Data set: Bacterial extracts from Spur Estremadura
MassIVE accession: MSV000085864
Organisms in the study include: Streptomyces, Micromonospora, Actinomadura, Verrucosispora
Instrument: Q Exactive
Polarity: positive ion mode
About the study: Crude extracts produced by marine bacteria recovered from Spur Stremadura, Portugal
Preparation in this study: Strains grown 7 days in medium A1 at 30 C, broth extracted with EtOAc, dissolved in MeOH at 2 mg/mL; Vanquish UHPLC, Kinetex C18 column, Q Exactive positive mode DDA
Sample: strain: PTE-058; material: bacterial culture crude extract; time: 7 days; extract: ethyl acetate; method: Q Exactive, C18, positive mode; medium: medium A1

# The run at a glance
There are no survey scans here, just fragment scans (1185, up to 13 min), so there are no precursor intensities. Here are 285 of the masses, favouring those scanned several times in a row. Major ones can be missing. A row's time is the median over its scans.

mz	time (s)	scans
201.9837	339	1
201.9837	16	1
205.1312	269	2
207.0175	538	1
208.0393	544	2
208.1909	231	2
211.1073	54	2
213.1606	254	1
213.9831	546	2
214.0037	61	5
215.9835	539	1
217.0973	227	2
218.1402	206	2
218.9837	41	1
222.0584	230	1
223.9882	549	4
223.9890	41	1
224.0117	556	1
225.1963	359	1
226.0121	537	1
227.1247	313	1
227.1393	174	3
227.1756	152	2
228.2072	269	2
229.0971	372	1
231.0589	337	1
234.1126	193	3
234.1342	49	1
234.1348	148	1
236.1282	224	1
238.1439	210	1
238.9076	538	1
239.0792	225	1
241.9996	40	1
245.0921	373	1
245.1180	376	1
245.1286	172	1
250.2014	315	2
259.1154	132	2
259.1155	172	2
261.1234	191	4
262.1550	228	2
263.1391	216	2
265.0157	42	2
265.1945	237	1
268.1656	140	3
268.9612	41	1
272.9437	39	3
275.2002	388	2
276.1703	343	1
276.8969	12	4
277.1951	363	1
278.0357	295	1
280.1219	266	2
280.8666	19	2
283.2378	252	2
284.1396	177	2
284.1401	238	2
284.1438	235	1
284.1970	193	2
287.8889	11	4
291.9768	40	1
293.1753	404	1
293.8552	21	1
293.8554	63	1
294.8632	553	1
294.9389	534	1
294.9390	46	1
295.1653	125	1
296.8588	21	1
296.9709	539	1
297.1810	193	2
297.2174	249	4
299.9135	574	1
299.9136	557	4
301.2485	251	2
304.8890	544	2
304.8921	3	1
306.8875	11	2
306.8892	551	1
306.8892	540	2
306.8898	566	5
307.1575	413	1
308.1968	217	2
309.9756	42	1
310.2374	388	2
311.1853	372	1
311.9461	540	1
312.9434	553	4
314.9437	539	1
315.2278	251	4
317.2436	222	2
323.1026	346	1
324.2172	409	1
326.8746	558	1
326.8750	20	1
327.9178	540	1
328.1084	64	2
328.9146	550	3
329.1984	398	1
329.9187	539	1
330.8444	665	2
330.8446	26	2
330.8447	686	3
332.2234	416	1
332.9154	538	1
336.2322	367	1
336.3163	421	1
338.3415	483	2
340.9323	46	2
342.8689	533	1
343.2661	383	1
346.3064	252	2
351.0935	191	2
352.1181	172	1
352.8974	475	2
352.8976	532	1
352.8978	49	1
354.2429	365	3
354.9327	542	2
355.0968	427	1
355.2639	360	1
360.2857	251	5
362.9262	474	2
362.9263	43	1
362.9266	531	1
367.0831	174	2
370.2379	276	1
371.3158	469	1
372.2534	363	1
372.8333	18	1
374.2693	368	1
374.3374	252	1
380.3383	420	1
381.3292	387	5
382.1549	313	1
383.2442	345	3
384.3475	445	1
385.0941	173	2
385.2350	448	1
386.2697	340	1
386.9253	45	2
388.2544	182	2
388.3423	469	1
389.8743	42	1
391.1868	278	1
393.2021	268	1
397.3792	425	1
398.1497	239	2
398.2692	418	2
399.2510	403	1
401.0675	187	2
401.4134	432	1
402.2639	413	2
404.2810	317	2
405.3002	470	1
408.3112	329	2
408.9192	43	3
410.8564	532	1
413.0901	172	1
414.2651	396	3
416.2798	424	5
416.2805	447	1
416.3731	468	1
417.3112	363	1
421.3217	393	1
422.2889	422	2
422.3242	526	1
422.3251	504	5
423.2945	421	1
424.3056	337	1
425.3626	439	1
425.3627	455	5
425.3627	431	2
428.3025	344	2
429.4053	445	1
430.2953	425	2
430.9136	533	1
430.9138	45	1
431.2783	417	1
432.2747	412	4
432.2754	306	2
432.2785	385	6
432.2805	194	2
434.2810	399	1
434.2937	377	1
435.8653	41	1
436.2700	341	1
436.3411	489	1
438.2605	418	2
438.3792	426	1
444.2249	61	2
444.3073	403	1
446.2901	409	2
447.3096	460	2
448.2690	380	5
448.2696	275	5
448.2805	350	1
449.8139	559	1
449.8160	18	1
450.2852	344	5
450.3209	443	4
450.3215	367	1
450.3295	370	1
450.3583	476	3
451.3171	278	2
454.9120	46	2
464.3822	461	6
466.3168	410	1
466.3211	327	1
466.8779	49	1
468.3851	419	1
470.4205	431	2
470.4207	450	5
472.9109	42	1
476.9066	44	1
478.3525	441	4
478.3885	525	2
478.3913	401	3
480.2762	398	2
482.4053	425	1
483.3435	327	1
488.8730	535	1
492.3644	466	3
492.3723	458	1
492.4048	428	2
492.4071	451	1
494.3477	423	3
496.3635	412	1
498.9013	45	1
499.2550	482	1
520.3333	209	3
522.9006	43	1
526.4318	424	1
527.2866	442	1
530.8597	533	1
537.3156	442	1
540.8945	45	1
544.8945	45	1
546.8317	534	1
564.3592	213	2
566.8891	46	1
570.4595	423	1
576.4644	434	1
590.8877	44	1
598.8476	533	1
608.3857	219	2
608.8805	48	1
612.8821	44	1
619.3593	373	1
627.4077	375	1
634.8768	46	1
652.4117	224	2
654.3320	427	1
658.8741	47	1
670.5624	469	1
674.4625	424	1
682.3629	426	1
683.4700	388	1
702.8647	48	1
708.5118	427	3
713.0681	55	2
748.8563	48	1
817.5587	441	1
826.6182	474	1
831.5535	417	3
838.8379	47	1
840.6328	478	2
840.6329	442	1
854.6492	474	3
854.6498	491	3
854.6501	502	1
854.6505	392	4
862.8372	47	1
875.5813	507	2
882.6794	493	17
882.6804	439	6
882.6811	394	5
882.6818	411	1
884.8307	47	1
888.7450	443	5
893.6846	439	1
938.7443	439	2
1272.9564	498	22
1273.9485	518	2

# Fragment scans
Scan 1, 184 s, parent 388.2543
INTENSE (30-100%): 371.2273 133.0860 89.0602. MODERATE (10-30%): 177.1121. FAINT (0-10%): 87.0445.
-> [M+NH4]+ of C16H34O9: Octaethylene glycol, OCCOCCOCCOCCOCCOCCOCCOCCO.
Peak assignments: 87.0445 = C4H7O2+ | 89.0602 = C4H9O2+ (piece *CCOCCO) | 133.0860 = C6H13O3+ (piece *CCOCCOCCO) | 177.1121 = C8H17O4+ (piece *CCOCCOCCOCCO) | 371.2273 = C16H35O9+ (loss of NH3)
Ranked candidates for C16H34O9 [M+NH4]+: 91% Octaethylene glycol, OCCOCCOCCOCCOCCOCCOCCOCCO | 9% other

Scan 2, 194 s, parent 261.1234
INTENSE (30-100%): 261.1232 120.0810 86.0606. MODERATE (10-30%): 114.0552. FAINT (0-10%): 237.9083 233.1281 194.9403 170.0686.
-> Level 3: C14H16N2O3 | [M+H]+ | cyclo(Phe-4-Hyp) or isomer | c1ccccc1CC1NC(=O)C2CC(O)CN2C1=O Alternative with the same formula: cyclo(-L-Phe-D-6-Hyp) (O=C1C(Cc2ccccc2)NC(=O)C2(O)CCCN12).
Peak assignments: 114.0552 = C5H8NO2+ (loss of C9H9NO) | 120.0810 = C8H10N+ (loss of C6H7NO3) | 233.1281 = C13H17N2O2+ (loss of CO) | 261.1232 = precursor

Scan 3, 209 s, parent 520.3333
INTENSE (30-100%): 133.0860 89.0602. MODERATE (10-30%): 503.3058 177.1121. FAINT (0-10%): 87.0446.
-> [M+NH4]+ of undecaethylene glycol (C22H46O12); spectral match. OCCOCCOCCOCCOCCOCCOCCOCCOCCOCCOCCO.
Peak assignments: 87.0446 = C4H7O2+ | 89.0602 = C4H9O2+ (piece *CCOCCO) | 133.0860 = C6H13O3+ (piece *CCOCCOCCO) | 177.1121 = C8H17O4+ (piece *CCOCCOCCOCCO) | 503.3058 = C22H47O12+ (loss of NH3)

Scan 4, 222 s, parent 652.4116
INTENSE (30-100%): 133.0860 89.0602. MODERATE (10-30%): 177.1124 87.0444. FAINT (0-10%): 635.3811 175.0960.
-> Tentative: HO-PEG14-OH (C28H58O15, [M+NH4]+), C(COCCOCCOCCOCCOCCOCCO)OCCOCCOCCOCCOCCOCCOCCO, or a close isomer.
Peak assignments: 87.0444 = C4H7O2+ | 89.0602 = C4H9O2+ | 133.0860 = C6H13O3+ | 175.0960 = C8H15O4+ | 177.1124 = C8H17O4+

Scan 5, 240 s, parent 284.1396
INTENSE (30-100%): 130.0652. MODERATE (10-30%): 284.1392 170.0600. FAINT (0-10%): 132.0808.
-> Putatively cyclo(L-Trp-L-Pro) (C16H17N3O2, [M+H]+): O=C1NC(Cc2c[nH]c3ccccc23)C(=O)N2CCCC12 Isomers are not excluded.
Peak assignments: 130.0652 = C9H8N+ indolylmethyl (quinolinium) | 132.0808 = C9H10N+ (piece *Cc1c[nH]c2ccccc12) | 170.0600 = C11H8NO+ (loss of C5H10N2O) | 284.1392 = precursor

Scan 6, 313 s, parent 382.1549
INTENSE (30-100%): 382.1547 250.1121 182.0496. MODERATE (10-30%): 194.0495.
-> Likely CSc1nc(NCC=C(C)C)c2ncn(C3OC(CO)C(O)C3O)c2n1 (C16H23N5O4S, [M+H]+).
Peak assignments: 182.0496 = C6H8N5S+ | 194.0495 = C7H8N5S+ (loss of C9H16O4) | 250.1121 = C11H16N5S+ (piece *n1cnc2c(NCC=C(C)C)nc(SC)nc21) | 382.1547 = precursor
Ranked candidates for C16H23N5O4S [M+H]+: 77% CSc1nc(NCC=C(C)C)c2ncn(C3OC(CO)C(O)C3O)c2n1 | 23% other

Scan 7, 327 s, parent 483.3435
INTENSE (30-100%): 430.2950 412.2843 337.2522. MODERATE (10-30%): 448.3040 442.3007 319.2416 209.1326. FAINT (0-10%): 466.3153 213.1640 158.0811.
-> C26H43NO6, [M+NH4]+: glycocholic acid or an isomer (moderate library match). CC(CCC(=O)NCC(=O)O)C1CCC2C3C(O)CC4CC(O)CCC4(C)C3CC(O)C12C.
Peak assignments: 158.0811 = C7H12NO3+ | 209.1326 = C16H17+ | 213.1640 = C16H21+ | 319.2416 = C24H31+ | 337.2522 = C24H33O+ | 412.2843 = C26H38NO3+ | 430.2950 = C26H40NO4+ (loss of 2 H2O + NH3)

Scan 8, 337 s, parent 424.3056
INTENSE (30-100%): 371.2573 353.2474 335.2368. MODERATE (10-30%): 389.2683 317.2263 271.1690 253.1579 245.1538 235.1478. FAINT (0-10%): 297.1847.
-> Tentatively 7-Ketodeoxycholic acid, CC(CCC(=O)O)C1CCC2C3C(=O)CC4CC(O)CCC4(C)C3CC(O)C12C (C24H38O5, [M+NH4]+).
Peak assignments: 335.2368 = C24H31O+ | 353.2474 = C24H33O2+ | 389.2683 = C24H37O4+ (loss of H2O + NH3)
Ranked candidates for C24H38O5 [M+NH4]+: 65% 7-Ketodeoxycholic acid, CC(CCC(=O)O)C1CCC2C3C(=O)CC4CC(O)CCC4(C)C3CC(O)C12C | 35% other

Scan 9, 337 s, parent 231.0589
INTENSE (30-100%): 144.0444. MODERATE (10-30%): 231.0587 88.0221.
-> Tentatively 3-(4,5-dihydro-1,3-thiazole-2-carbonyl)-1H-indole, O=C(C1=NCCS1)c1c[nH]c2ccccc12 (C12H10N2OS, [M+H]+).
Peak assignments: 88.0221 = C3H6NS+ (loss of C9H5NO) | 144.0444 = C9H6NO+ (loss of C3H5NS) | 231.0587 = precursor
Ranked candidates for C12H10N2OS [M+H]+: 56% 3-(4,5-dihydro-1,3-thiazole-2-carbonyl)-1H-indole, O=C(C1=NCCS1)c1c[nH]c2ccccc12 | 44% other

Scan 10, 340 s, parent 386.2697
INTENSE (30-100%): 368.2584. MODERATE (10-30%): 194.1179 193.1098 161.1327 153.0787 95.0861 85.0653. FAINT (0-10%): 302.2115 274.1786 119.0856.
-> [M+H]+ of C24H35NO3; a weak lead is CC=C(C)C(O)C(C)C=C(C)C=CCC(C)=CCc1[nH]c(OC)cc(=O)c1C or something close to it.
Peak assignments: 85.0653 = C5H9O+ | 95.0861 = C7H11+ | 119.0856 = C9H11+ | 153.0787 = C8H11NO2+• | 161.1327 = C12H17+ | 193.1098 = C11H15NO2+• | 194.1179 = C11H16NO2+ (loss of C13H20O) | 302.2115 = C19H28NO2+ (loss of C5H8O) | 368.2584 = C24H34NO2+ (loss of H2O)
Ranked candidates for C24H35NO3 [M+H]+: 33% CC=C(C)C(O)C(C)C=C(C)C=CCC(C)=CCc1[nH]c(OC)cc(=O)c1C | 5% CC=C(C)C(O)C(C)C=C(C)C=CCC(C)=CCc1ccc(OC)c(OC)n1 | 4% CC=CC(OC)C(C)C=C(C)C=CCC(C)=CCc1[nH]c(OC)cc(=O)c1C | 58% other

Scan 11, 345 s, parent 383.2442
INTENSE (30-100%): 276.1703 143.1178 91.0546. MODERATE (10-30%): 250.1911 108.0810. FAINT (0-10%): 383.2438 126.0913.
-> Likely 1-benzyl-3-[6-(benzylcarbamoylamino)hexyl]urea, O=C(NCCCCCCNC(=O)NCc1ccccc1)NCc1ccccc1 (C22H30N4O2, [M+H]+).
Peak assignments: 91.0546 = C7H7+ benzyl/tropylium | 108.0810 = C7H10N+ (piece *NCc1ccccc1) | 126.0913 = C7H12NO+ | 143.1178 = C7H15N2O+ | 250.1911 = C14H24N3O+ (piece *NCCCCCCNC(=O)NCc1ccccc1) | 276.1703 = C15H22N3O2+ (piece *C(=O)NCCCCCCNC(=O)NCc1ccccc1) | 383.2438 = precursor
Ranked candidates for C22H30N4O2 [M+H]+: 74% 1-benzyl-3-[6-(benzylcarbamoylamino)hexyl]urea, O=C(NCCCCCCNC(=O)NCc1ccccc1)NCc1ccccc1 | 26% other

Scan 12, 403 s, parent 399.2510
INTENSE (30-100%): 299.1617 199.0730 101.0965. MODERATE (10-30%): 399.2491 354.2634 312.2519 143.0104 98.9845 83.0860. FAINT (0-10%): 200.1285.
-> C18H39O7P, [M+H]+: Tri(butoxyethyl)phosphate or an isomer (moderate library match). CCCCOCCOP(=O)(OCCOCCCC)OCCOCCCC.
Peak assignments: 83.0860 = C6H11+ | 98.9845 = H4O4P+ | 101.0965 = C6H13O+ | 143.0104 = C2H8O5P+ | 199.0730 = C6H16O5P+ | 299.1617 = C12H28O6P+ (loss of C6H12O) | 399.2491 = precursor

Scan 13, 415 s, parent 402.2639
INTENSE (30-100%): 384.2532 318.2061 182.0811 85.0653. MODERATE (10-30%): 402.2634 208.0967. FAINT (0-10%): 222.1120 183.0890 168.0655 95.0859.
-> [M+H]+ of C24H35NO4; a weak lead is 7-demethylpiericidin a1, CC=C(C)C(O)C(C)C=CC=CCC(C)=CCc1[nH]c(OC)c(OC)c(=O)c1C or something close to it.
Peak assignments: 85.0653 = C5H9O+ | 95.0859 = C7H11+ | 168.0655 = C8H10NO3+ | 182.0811 = C9H12NO3+ | 208.0967 = C11H14NO3+ (loss of C13H22O) | 222.1120 = C12H16NO3+ (loss of C12H20O) | 318.2061 = C19H28NO3+ (loss of C5H8O) | 384.2532 = C24H34NO3+ (loss of H2O) | 402.2634 = precursor
Ranked candidates for C24H35NO4 [M+H]+: 13% 7-demethylpiericidin a1, CC=C(C)C(O)C(C)C=CC=CCC(C)=CCc1[nH]c(OC)c(OC)c(=O)c1C | 4% 9'-Demethyl-piericidin A1, CC=C(C)C(O)CC=C(C)C=CCC(C)=CCc1[nH]c(OC)c(OC)c(=O)c1C | 83% other

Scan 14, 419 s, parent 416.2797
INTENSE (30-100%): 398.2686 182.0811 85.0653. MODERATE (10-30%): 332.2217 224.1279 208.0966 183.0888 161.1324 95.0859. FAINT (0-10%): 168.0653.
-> Tentative: Piericidin-A1-CD (C25H37NO4, [M+H]+), C(=CC(C)=CC(C)C(O)C(C)=CC)CC(C)=CCc1[nH]c(OC)c(OC)c(=O)c1C, or a close isomer.
Peak assignments: 161.1324 = C12H17+ | 168.0653 = C8H10NO3+ | 182.0811 = C9H12NO3+ | 208.0966 = C11H14NO3+ | 224.1279 = C12H18NO3+ (loss of C13H20O) | 332.2217 = C20H30NO3+ (loss of C5H8O) | 398.2686 = C25H36NO3+ (loss of H2O)

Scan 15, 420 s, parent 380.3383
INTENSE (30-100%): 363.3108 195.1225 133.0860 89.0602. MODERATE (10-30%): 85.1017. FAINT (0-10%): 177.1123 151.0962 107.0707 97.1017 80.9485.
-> [M+NH4]+ of C20H42O5; probably 3,6,9,12-Tetraoxatetracosan-1-ol, CCCCCCCCCCCCOCCOCCOCCOCCO or a near isomer. Class: Organooxygen compounds.
Peak assignments: 85.1017 = C6H13+ | 97.1017 = C7H13+ | 107.0707 = C4H11O3+ | 151.0962 = C6H15O4+ | 195.1225 = C8H19O5+ (loss of C12H27N) | 363.3108 = C20H43O5+ (loss of NH3)

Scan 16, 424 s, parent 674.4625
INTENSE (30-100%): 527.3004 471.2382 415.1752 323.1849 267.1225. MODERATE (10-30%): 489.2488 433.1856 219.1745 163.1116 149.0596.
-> Likely CC(C)(C)c1cc(CCC(=O)OCC(CO)(CO)COC(=O)CCc2cc(C(C)(C)C)c(O)c(C(C)(C)C)c2)cc(C(C)(C)C)c1O (C39H60O8, [M+NH4]+).
Peak assignments: 149.0596 = C9H9O2+ | 163.1116 = C11H15O+ | 219.1745 = C15H23O+ (piece *Cc1cc(C(C)(C)C)c(O)c(C(C)(C)C)c1) | 267.1225 = C14H19O5+ | 323.1849 = C18H27O5+ | 433.1856 = C23H29O8+ | 489.2488 = C27H37O8+ (loss of C12H27N)
Ranked candidates for C39H60O8 [M+NH4]+: 77% CC(C)(C)c1cc(CCC(=O)OCC(CO)(CO)COC(=O)CCc2cc(C(C)(C)C)c(O)c(C(C)(C)C)c2)cc(C(C)(C)C)c1O | 23% other

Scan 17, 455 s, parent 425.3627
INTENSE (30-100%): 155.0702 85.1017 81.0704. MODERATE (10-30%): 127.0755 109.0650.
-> Likely DINCH, CC(C)CCCCCCOC(=O)C1CCCCC1C(=O)OCCCCCCC(C)C (C26H48O4, [M+H]+).
Peak assignments: 81.0704 = C6H9+ | 85.1017 = C6H13+ (piece *CCCC(C)C) | 109.0650 = C7H9O+ | 127.0755 = C7H11O2+ | 155.0702 = C8H11O3+
Ranked candidates for C26H48O4 [M+H]+: 82% DINCH, CC(C)CCCCCCOC(=O)C1CCCCC1C(=O)OCCCCCCC(C)C | 4% dinonyl cyclohexane-1,2-dicarboxylate, CCCCCCCCCOC(=O)C1CCCCC1C(=O)OCCCCCCCCC | 14% other

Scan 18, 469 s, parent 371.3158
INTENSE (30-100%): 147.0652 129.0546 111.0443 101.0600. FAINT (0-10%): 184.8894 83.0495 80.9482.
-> Formula C22H42O4, ion [M+H]+. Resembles Di(2-ethylhexyl) adipate (CCCCC(CC)COC(=O)CCCCC(=O)OCC(CC)CCCC) but not peak for peak; possibly an isomer.
Peak assignments: 83.0495 = C5H7O+ | 101.0600 = C5H9O2+ | 111.0443 = C6H7O2+ | 129.0546 = C6H9O3+ | 147.0652 = C6H11O4+

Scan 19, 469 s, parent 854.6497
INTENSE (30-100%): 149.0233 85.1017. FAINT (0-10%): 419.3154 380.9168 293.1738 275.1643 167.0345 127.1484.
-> [2M+NH4]+ of C26H42O4; a weak lead is Diisononyl phthalate, CC(C)CCCCCCOC(=O)c1ccccc1C(=O)OCCCCCCC(C)C or something close to it. This ion alone may not settle the call.
Peak assignments: 85.1017 = C6H13+ | 127.1484 = C9H19+ | 149.0233 = C8H5O3+ | 167.0345 = C8H7O4+ | 275.1643 = C17H23O3+ | 419.3154 = C26H43O4+

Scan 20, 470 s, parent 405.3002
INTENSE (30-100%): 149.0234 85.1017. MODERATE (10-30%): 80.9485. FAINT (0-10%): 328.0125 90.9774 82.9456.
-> [M+H]+ of C25H40O4; a weak lead is 2-O-(6-methylheptyl) 1-O-nonyl benzene-1,2-dicarboxylate, CCCCCCCCCOC(=O)c1ccccc1C(=O)OCCCCCC(C)C or something close to it.
Peak assignments: 85.1017 = C6H13+ | 149.0234 = C8H5O3+

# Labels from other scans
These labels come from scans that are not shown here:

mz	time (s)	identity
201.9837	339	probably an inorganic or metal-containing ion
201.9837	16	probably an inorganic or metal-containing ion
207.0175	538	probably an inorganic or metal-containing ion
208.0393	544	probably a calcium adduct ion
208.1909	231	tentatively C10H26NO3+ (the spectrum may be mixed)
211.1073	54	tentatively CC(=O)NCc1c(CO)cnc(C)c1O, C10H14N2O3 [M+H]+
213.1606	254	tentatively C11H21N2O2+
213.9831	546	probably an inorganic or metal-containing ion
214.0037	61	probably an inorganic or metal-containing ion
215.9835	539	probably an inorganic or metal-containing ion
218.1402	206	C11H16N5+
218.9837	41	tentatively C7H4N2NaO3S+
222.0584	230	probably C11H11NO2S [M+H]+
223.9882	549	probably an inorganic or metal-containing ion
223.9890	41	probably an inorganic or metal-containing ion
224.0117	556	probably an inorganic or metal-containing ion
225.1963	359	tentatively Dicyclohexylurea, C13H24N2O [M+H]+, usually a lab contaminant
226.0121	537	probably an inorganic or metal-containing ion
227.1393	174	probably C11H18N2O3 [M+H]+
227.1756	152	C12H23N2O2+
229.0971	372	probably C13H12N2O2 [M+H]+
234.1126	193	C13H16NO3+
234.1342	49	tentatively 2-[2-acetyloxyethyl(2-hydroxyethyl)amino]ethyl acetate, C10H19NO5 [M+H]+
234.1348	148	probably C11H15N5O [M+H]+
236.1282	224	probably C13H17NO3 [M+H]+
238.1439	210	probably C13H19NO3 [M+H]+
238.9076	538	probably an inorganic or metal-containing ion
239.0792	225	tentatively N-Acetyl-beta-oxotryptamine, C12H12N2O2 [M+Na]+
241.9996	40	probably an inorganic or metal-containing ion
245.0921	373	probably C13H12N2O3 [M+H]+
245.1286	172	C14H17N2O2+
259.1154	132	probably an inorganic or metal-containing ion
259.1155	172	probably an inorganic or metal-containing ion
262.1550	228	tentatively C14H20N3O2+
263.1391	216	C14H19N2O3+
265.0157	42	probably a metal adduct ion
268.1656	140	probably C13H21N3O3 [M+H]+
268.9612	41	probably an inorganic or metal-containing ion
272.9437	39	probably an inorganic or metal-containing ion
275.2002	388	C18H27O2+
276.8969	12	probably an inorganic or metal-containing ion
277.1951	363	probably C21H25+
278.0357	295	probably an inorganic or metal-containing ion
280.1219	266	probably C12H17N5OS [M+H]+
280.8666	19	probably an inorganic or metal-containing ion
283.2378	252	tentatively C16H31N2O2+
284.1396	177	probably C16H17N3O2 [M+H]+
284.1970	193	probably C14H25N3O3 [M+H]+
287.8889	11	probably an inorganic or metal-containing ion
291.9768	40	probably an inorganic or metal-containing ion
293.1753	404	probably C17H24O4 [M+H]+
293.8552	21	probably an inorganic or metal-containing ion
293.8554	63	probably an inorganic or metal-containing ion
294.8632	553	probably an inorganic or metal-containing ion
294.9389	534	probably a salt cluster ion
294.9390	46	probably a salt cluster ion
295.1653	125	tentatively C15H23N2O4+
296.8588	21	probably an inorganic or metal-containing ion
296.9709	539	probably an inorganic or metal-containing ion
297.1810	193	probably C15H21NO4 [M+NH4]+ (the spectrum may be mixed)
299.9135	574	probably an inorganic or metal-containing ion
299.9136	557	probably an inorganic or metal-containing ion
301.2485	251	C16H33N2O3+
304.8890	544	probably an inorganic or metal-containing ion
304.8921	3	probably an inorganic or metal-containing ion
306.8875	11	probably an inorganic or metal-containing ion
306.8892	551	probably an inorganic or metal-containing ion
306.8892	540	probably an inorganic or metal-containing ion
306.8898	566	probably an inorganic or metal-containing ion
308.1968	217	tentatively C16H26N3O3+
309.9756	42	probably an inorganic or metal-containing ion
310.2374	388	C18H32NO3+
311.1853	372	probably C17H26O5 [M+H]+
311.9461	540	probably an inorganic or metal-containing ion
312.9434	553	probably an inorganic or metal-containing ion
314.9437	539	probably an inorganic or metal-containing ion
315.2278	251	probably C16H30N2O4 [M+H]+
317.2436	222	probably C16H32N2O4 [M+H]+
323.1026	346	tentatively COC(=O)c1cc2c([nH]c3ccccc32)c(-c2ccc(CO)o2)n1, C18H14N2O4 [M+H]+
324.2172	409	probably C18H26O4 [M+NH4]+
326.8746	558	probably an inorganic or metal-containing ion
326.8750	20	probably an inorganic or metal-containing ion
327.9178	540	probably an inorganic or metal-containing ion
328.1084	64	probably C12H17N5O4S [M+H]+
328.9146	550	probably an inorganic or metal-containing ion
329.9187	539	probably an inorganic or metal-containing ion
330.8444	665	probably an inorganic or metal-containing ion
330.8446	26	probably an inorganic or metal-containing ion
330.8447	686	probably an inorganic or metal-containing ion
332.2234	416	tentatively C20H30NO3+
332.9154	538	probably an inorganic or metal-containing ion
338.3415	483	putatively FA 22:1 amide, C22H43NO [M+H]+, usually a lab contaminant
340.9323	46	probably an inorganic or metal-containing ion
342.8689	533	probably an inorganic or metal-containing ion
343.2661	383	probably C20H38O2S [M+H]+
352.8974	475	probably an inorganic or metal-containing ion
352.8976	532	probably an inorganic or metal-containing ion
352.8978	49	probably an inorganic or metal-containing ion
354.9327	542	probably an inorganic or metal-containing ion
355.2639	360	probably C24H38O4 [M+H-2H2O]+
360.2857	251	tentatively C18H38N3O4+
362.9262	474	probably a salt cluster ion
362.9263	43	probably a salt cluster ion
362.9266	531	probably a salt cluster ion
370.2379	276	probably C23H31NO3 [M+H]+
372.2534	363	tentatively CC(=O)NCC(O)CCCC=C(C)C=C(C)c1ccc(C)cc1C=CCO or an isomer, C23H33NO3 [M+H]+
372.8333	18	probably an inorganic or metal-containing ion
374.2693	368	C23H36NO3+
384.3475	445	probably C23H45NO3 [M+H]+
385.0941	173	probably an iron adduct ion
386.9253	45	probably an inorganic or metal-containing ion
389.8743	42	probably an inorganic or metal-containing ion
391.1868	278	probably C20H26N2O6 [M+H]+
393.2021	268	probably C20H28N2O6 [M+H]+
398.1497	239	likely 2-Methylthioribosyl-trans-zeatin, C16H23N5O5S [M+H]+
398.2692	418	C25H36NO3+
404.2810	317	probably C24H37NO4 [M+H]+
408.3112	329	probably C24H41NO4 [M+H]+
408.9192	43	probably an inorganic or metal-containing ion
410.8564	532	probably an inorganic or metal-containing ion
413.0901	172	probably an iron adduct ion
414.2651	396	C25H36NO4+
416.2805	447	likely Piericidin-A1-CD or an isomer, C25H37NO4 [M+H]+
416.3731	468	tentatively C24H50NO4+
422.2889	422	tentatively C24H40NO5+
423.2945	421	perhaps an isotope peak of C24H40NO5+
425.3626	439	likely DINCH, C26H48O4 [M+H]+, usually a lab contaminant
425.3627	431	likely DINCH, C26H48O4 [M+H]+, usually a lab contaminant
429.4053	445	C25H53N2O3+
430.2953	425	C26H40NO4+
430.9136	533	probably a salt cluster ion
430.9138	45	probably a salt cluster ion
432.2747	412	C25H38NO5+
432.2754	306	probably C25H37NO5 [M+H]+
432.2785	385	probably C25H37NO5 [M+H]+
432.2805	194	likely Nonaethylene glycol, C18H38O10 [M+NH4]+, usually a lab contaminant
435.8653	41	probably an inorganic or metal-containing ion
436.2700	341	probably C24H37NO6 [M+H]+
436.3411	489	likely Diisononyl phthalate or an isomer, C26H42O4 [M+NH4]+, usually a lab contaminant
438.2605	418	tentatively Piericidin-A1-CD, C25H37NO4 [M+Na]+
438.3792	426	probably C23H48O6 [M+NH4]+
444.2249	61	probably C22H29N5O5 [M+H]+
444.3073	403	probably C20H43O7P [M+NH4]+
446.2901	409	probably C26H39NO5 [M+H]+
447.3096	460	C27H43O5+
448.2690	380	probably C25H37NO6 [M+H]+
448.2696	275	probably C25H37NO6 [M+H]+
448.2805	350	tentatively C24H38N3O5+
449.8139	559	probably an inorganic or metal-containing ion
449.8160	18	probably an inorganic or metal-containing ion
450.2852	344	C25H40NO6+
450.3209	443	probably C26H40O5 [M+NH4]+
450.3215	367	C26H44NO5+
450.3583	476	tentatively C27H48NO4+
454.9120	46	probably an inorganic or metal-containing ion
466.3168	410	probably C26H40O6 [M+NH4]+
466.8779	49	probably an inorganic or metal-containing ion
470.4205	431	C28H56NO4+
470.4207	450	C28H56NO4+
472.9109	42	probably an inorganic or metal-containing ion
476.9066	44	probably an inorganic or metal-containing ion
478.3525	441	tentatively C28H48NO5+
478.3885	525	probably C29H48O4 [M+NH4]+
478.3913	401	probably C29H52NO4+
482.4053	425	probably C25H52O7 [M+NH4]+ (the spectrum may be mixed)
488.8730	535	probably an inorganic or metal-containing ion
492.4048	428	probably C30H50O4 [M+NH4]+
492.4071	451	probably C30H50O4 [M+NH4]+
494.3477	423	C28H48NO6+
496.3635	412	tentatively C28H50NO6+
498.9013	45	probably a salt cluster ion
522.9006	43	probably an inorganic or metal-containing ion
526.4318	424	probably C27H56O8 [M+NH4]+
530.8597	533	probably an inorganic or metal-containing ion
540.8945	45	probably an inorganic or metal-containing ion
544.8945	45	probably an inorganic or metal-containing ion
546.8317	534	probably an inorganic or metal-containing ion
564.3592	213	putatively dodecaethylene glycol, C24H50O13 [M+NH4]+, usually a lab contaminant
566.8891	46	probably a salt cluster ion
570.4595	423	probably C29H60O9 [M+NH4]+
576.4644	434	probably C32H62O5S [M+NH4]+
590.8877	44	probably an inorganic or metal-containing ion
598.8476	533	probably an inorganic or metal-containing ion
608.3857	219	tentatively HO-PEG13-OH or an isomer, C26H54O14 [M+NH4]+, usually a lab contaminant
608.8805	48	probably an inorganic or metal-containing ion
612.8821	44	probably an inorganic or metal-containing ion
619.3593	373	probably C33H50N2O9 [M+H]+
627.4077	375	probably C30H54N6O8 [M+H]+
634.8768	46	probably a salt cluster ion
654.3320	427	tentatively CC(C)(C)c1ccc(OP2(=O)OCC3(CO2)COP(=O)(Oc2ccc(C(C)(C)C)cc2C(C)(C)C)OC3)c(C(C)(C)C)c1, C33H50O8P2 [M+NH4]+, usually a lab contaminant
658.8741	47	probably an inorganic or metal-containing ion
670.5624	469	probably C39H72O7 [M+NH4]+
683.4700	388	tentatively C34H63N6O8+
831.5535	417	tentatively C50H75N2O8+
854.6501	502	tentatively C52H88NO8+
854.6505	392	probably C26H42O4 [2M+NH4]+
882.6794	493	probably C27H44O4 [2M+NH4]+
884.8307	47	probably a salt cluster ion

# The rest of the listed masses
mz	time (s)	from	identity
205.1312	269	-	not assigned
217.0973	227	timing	probably [M+H]+ of the molecule that gives 239.0792 (tentatively N-Acetyl-beta-oxotryptamine)
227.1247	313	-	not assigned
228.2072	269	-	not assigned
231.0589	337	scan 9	tentatively 3-(4,5-dihydro-1,3-thiazole-2-carbonyl)-1H-indole, C12H10N2OS [M+H]+
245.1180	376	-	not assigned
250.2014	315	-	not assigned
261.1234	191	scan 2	tentatively cyclo(Phe-4-Hyp) or an isomer, C14H16N2O3 [M+H]+
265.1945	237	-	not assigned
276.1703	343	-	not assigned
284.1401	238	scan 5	putatively cyclo(L-Trp-L-Pro), C16H17N3O2 [M+H]+
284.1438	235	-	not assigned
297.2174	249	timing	probably [M+H-H2O]+ of the molecule that gives 315.2278 (C16H30N2O4)
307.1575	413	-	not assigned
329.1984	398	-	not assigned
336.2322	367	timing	probably [M+H-2H2O]+ of the molecule that gives 372.2534 (tentatively CC(=O)NCC(O)CCCC=C(C)C=C(C)c1ccc(C)cc1C=CCO or an isomer)
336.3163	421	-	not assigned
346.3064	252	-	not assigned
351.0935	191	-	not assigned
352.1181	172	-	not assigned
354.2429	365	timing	probably [M+H-H2O]+ of the molecule that gives 372.2534 (tentatively CC(=O)NCC(O)CCCC=C(C)C=C(C)c1ccc(C)cc1C=CCO or an isomer)
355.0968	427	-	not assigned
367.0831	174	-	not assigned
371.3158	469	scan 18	tentatively Di(2-ethylhexyl) adipate or an isomer, C22H42O4 [M+H]+, usually a lab contaminant
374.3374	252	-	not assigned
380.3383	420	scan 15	likely 3,6,9,12-Tetraoxatetracosan-1-ol or an isomer, C20H42O5 [M+NH4]+, usually a lab contaminant
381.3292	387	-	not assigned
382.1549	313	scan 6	likely CSc1nc(NCC=C(C)C)c2ncn(C3OC(CO)C(O)C3O)c2n1, C16H23N5O4S [M+H]+
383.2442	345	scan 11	likely 1-benzyl-3-[6-(benzylcarbamoylamino)hexyl]urea, C22H30N4O2 [M+H]+, usually a lab contaminant
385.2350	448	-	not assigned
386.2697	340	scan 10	tentatively CC=C(C)C(O)C(C)C=C(C)C=CCC(C)=CCc1[nH]c(OC)cc(=O)c1C or an isomer, C24H35NO3 [M+H]+
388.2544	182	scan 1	Octaethylene glycol, C16H34O9 [M+NH4]+, usually a lab contaminant
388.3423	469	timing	probably [M+NH4]+ of the molecule that gives 371.3158 (tentatively Di(2-ethylhexyl) adipate or an isomer), usually a lab contaminant
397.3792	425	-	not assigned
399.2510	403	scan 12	tentatively Tri(butoxyethyl)phosphate or an isomer, C18H39O7P [M+H]+, usually a lab contaminant
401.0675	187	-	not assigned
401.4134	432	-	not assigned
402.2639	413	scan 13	tentatively 7-demethylpiericidin a1 or an isomer, C24H35NO4 [M+H]+
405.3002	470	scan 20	tentatively 2-O-(6-methylheptyl) 1-O-nonyl benzene-1,2-dicarboxylate or an isomer, C25H40O4 [M+H]+, usually a lab contaminant
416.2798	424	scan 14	tentatively Piericidin-A1-CD or an isomer, C25H37NO4 [M+H]+
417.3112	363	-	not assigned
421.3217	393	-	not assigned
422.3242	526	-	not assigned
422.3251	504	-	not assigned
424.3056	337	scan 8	tentatively 7-Ketodeoxycholic acid, C24H38O5 [M+NH4]+
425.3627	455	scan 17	likely DINCH, C26H48O4 [M+H]+, usually a lab contaminant
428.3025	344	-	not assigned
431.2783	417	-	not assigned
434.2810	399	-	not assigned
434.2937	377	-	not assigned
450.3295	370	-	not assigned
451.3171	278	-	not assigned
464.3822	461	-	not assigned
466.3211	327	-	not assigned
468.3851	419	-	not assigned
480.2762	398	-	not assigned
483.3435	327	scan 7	tentatively glycocholic acid or an isomer, C26H43NO6 [M+NH4]+
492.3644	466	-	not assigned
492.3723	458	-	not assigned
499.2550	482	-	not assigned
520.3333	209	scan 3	putatively undecaethylene glycol, C22H46O12 [M+NH4]+, usually a lab contaminant
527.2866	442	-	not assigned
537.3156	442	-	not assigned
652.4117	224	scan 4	tentatively HO-PEG14-OH or an isomer, C28H58O15 [M+NH4]+, usually a lab contaminant
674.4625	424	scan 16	likely CC(C)(C)c1cc(CCC(=O)OCC(CO)(CO)COC(=O)CCc2cc(C(C)(C)C)c(O)c(C(C)(C)C)c2)cc(C(C)(C)C)c1O, C39H60O8 [M+NH4]+, usually a lab contaminant
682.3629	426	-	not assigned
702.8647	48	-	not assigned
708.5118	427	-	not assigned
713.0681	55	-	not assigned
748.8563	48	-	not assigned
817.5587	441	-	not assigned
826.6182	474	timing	probably [2M+NH4]+ of the molecule that gives 405.3002 (C25H40O4), usually a lab contaminant
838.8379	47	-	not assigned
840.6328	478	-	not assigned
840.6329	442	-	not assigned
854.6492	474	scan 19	tentatively Diisononyl phthalate or an isomer, C26H42O4 [2M+NH4]+, usually a lab contaminant
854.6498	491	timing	probably [2M+NH4]+ of the molecule that gives 436.3411 (likely Diisononyl phthalate or an isomer), usually a lab contaminant
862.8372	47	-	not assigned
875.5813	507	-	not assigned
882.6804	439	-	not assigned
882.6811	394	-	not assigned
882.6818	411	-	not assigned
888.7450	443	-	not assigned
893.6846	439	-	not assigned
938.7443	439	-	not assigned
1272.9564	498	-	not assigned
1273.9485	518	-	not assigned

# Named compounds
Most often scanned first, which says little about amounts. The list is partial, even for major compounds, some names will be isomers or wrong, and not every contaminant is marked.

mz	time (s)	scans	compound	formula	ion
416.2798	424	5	tentatively Piericidin-A1-CD or an isomer	C25H37NO4	[M+H]+
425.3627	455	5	likely DINCH, usually a lab contaminant	C26H48O4	[M+H]+
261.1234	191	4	tentatively cyclo(Phe-4-Hyp) or an isomer	C14H16N2O3	[M+H]+
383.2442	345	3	likely 1-benzyl-3-[6-(benzylcarbamoylamino)hexyl]urea, usually a lab contaminant	C22H30N4O2	[M+H]+
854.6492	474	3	tentatively Diisononyl phthalate or an isomer, usually a lab contaminant	C26H42O4	[2M+NH4]+
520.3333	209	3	putatively undecaethylene glycol, usually a lab contaminant	C22H46O12	[M+NH4]+
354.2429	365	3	tentatively CC(=O)NCC(O)CCCC=C(C)C=C(C)c1ccc(C)cc1C=CCO or an isomer	C23H33NO3	probably [M+H-H2O]+
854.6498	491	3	likely Diisononyl phthalate or an isomer, usually a lab contaminant	C26H42O4	probably [2M+NH4]+
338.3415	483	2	putatively FA 22:1 amide, usually a lab contaminant	C22H43NO	[M+H]+
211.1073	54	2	tentatively CC(=O)NCc1c(CO)cnc(C)c1O	C10H14N2O3	[M+H]+
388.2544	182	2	Octaethylene glycol, usually a lab contaminant	C16H34O9	[M+NH4]+
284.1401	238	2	putatively cyclo(L-Trp-L-Pro)	C16H17N3O2	[M+H]+
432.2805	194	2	likely Nonaethylene glycol, usually a lab contaminant	C18H38O10	[M+NH4]+
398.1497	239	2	likely 2-Methylthioribosyl-trans-zeatin	C16H23N5O5S	[M+H]+
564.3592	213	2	putatively dodecaethylene glycol, usually a lab contaminant	C24H50O13	[M+NH4]+
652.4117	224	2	tentatively HO-PEG14-OH or an isomer, usually a lab contaminant	C28H58O15	[M+NH4]+
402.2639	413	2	tentatively 7-demethylpiericidin a1 or an isomer	C24H35NO4	[M+H]+
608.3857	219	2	tentatively HO-PEG13-OH or an isomer, usually a lab contaminant	C26H54O14	[M+NH4]+
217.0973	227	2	tentatively N-Acetyl-beta-oxotryptamine	C12H12N2O2	probably [M+H]+
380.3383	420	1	likely 3,6,9,12-Tetraoxatetracosan-1-ol or an isomer, usually a lab contaminant	C20H42O5	[M+NH4]+
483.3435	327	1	tentatively glycocholic acid or an isomer	C26H43NO6	[M+NH4]+
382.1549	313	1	likely CSc1nc(NCC=C(C)C)c2ncn(C3OC(CO)C(O)C3O)c2n1	C16H23N5O4S	[M+H]+
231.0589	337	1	tentatively 3-(4,5-dihydro-1,3-thiazole-2-carbonyl)-1H-indole	C12H10N2OS	[M+H]+
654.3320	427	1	tentatively CC(C)(C)c1ccc(OP2(=O)OCC3(CO2)COP(=O)(Oc2ccc(C(C)(C)C)cc2C(C)(C)C)OC3)c(C(C)(C)C)c1, usually a lab contaminant	C33H50O8P2	[M+NH4]+
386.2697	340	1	tentatively CC=C(C)C(O)C(C)C=C(C)C=CCC(C)=CCc1[nH]c(OC)cc(=O)c1C or an isomer	C24H35NO3	[M+H]+
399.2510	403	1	tentatively Tri(butoxyethyl)phosphate or an isomer, usually a lab contaminant	C18H39O7P	[M+H]+
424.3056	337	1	tentatively 7-Ketodeoxycholic acid	C24H38O5	[M+NH4]+
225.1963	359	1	tentatively Dicyclohexylurea, usually a lab contaminant	C13H24N2O	[M+H]+
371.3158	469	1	tentatively Di(2-ethylhexyl) adipate or an isomer, usually a lab contaminant	C22H42O4	[M+H]+
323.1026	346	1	tentatively COC(=O)c1cc2c([nH]c3ccccc32)c(-c2ccc(CO)o2)n1	C18H14N2O4	[M+H]+
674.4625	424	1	likely CC(C)(C)c1cc(CCC(=O)OCC(CO)(CO)COC(=O)CCc2cc(C(C)(C)C)c(O)c(C(C)(C)C)c2)cc(C(C)(C)C)c1O, usually a lab contaminant	C39H60O8	[M+NH4]+
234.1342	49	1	tentatively 2-[2-acetyloxyethyl(2-hydroxyethyl)amino]ethyl acetate	C10H19NO5	[M+H]+
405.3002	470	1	tentatively 2-O-(6-methylheptyl) 1-O-nonyl benzene-1,2-dicarboxylate or an isomer, usually a lab contaminant	C25H40O4	[M+H]+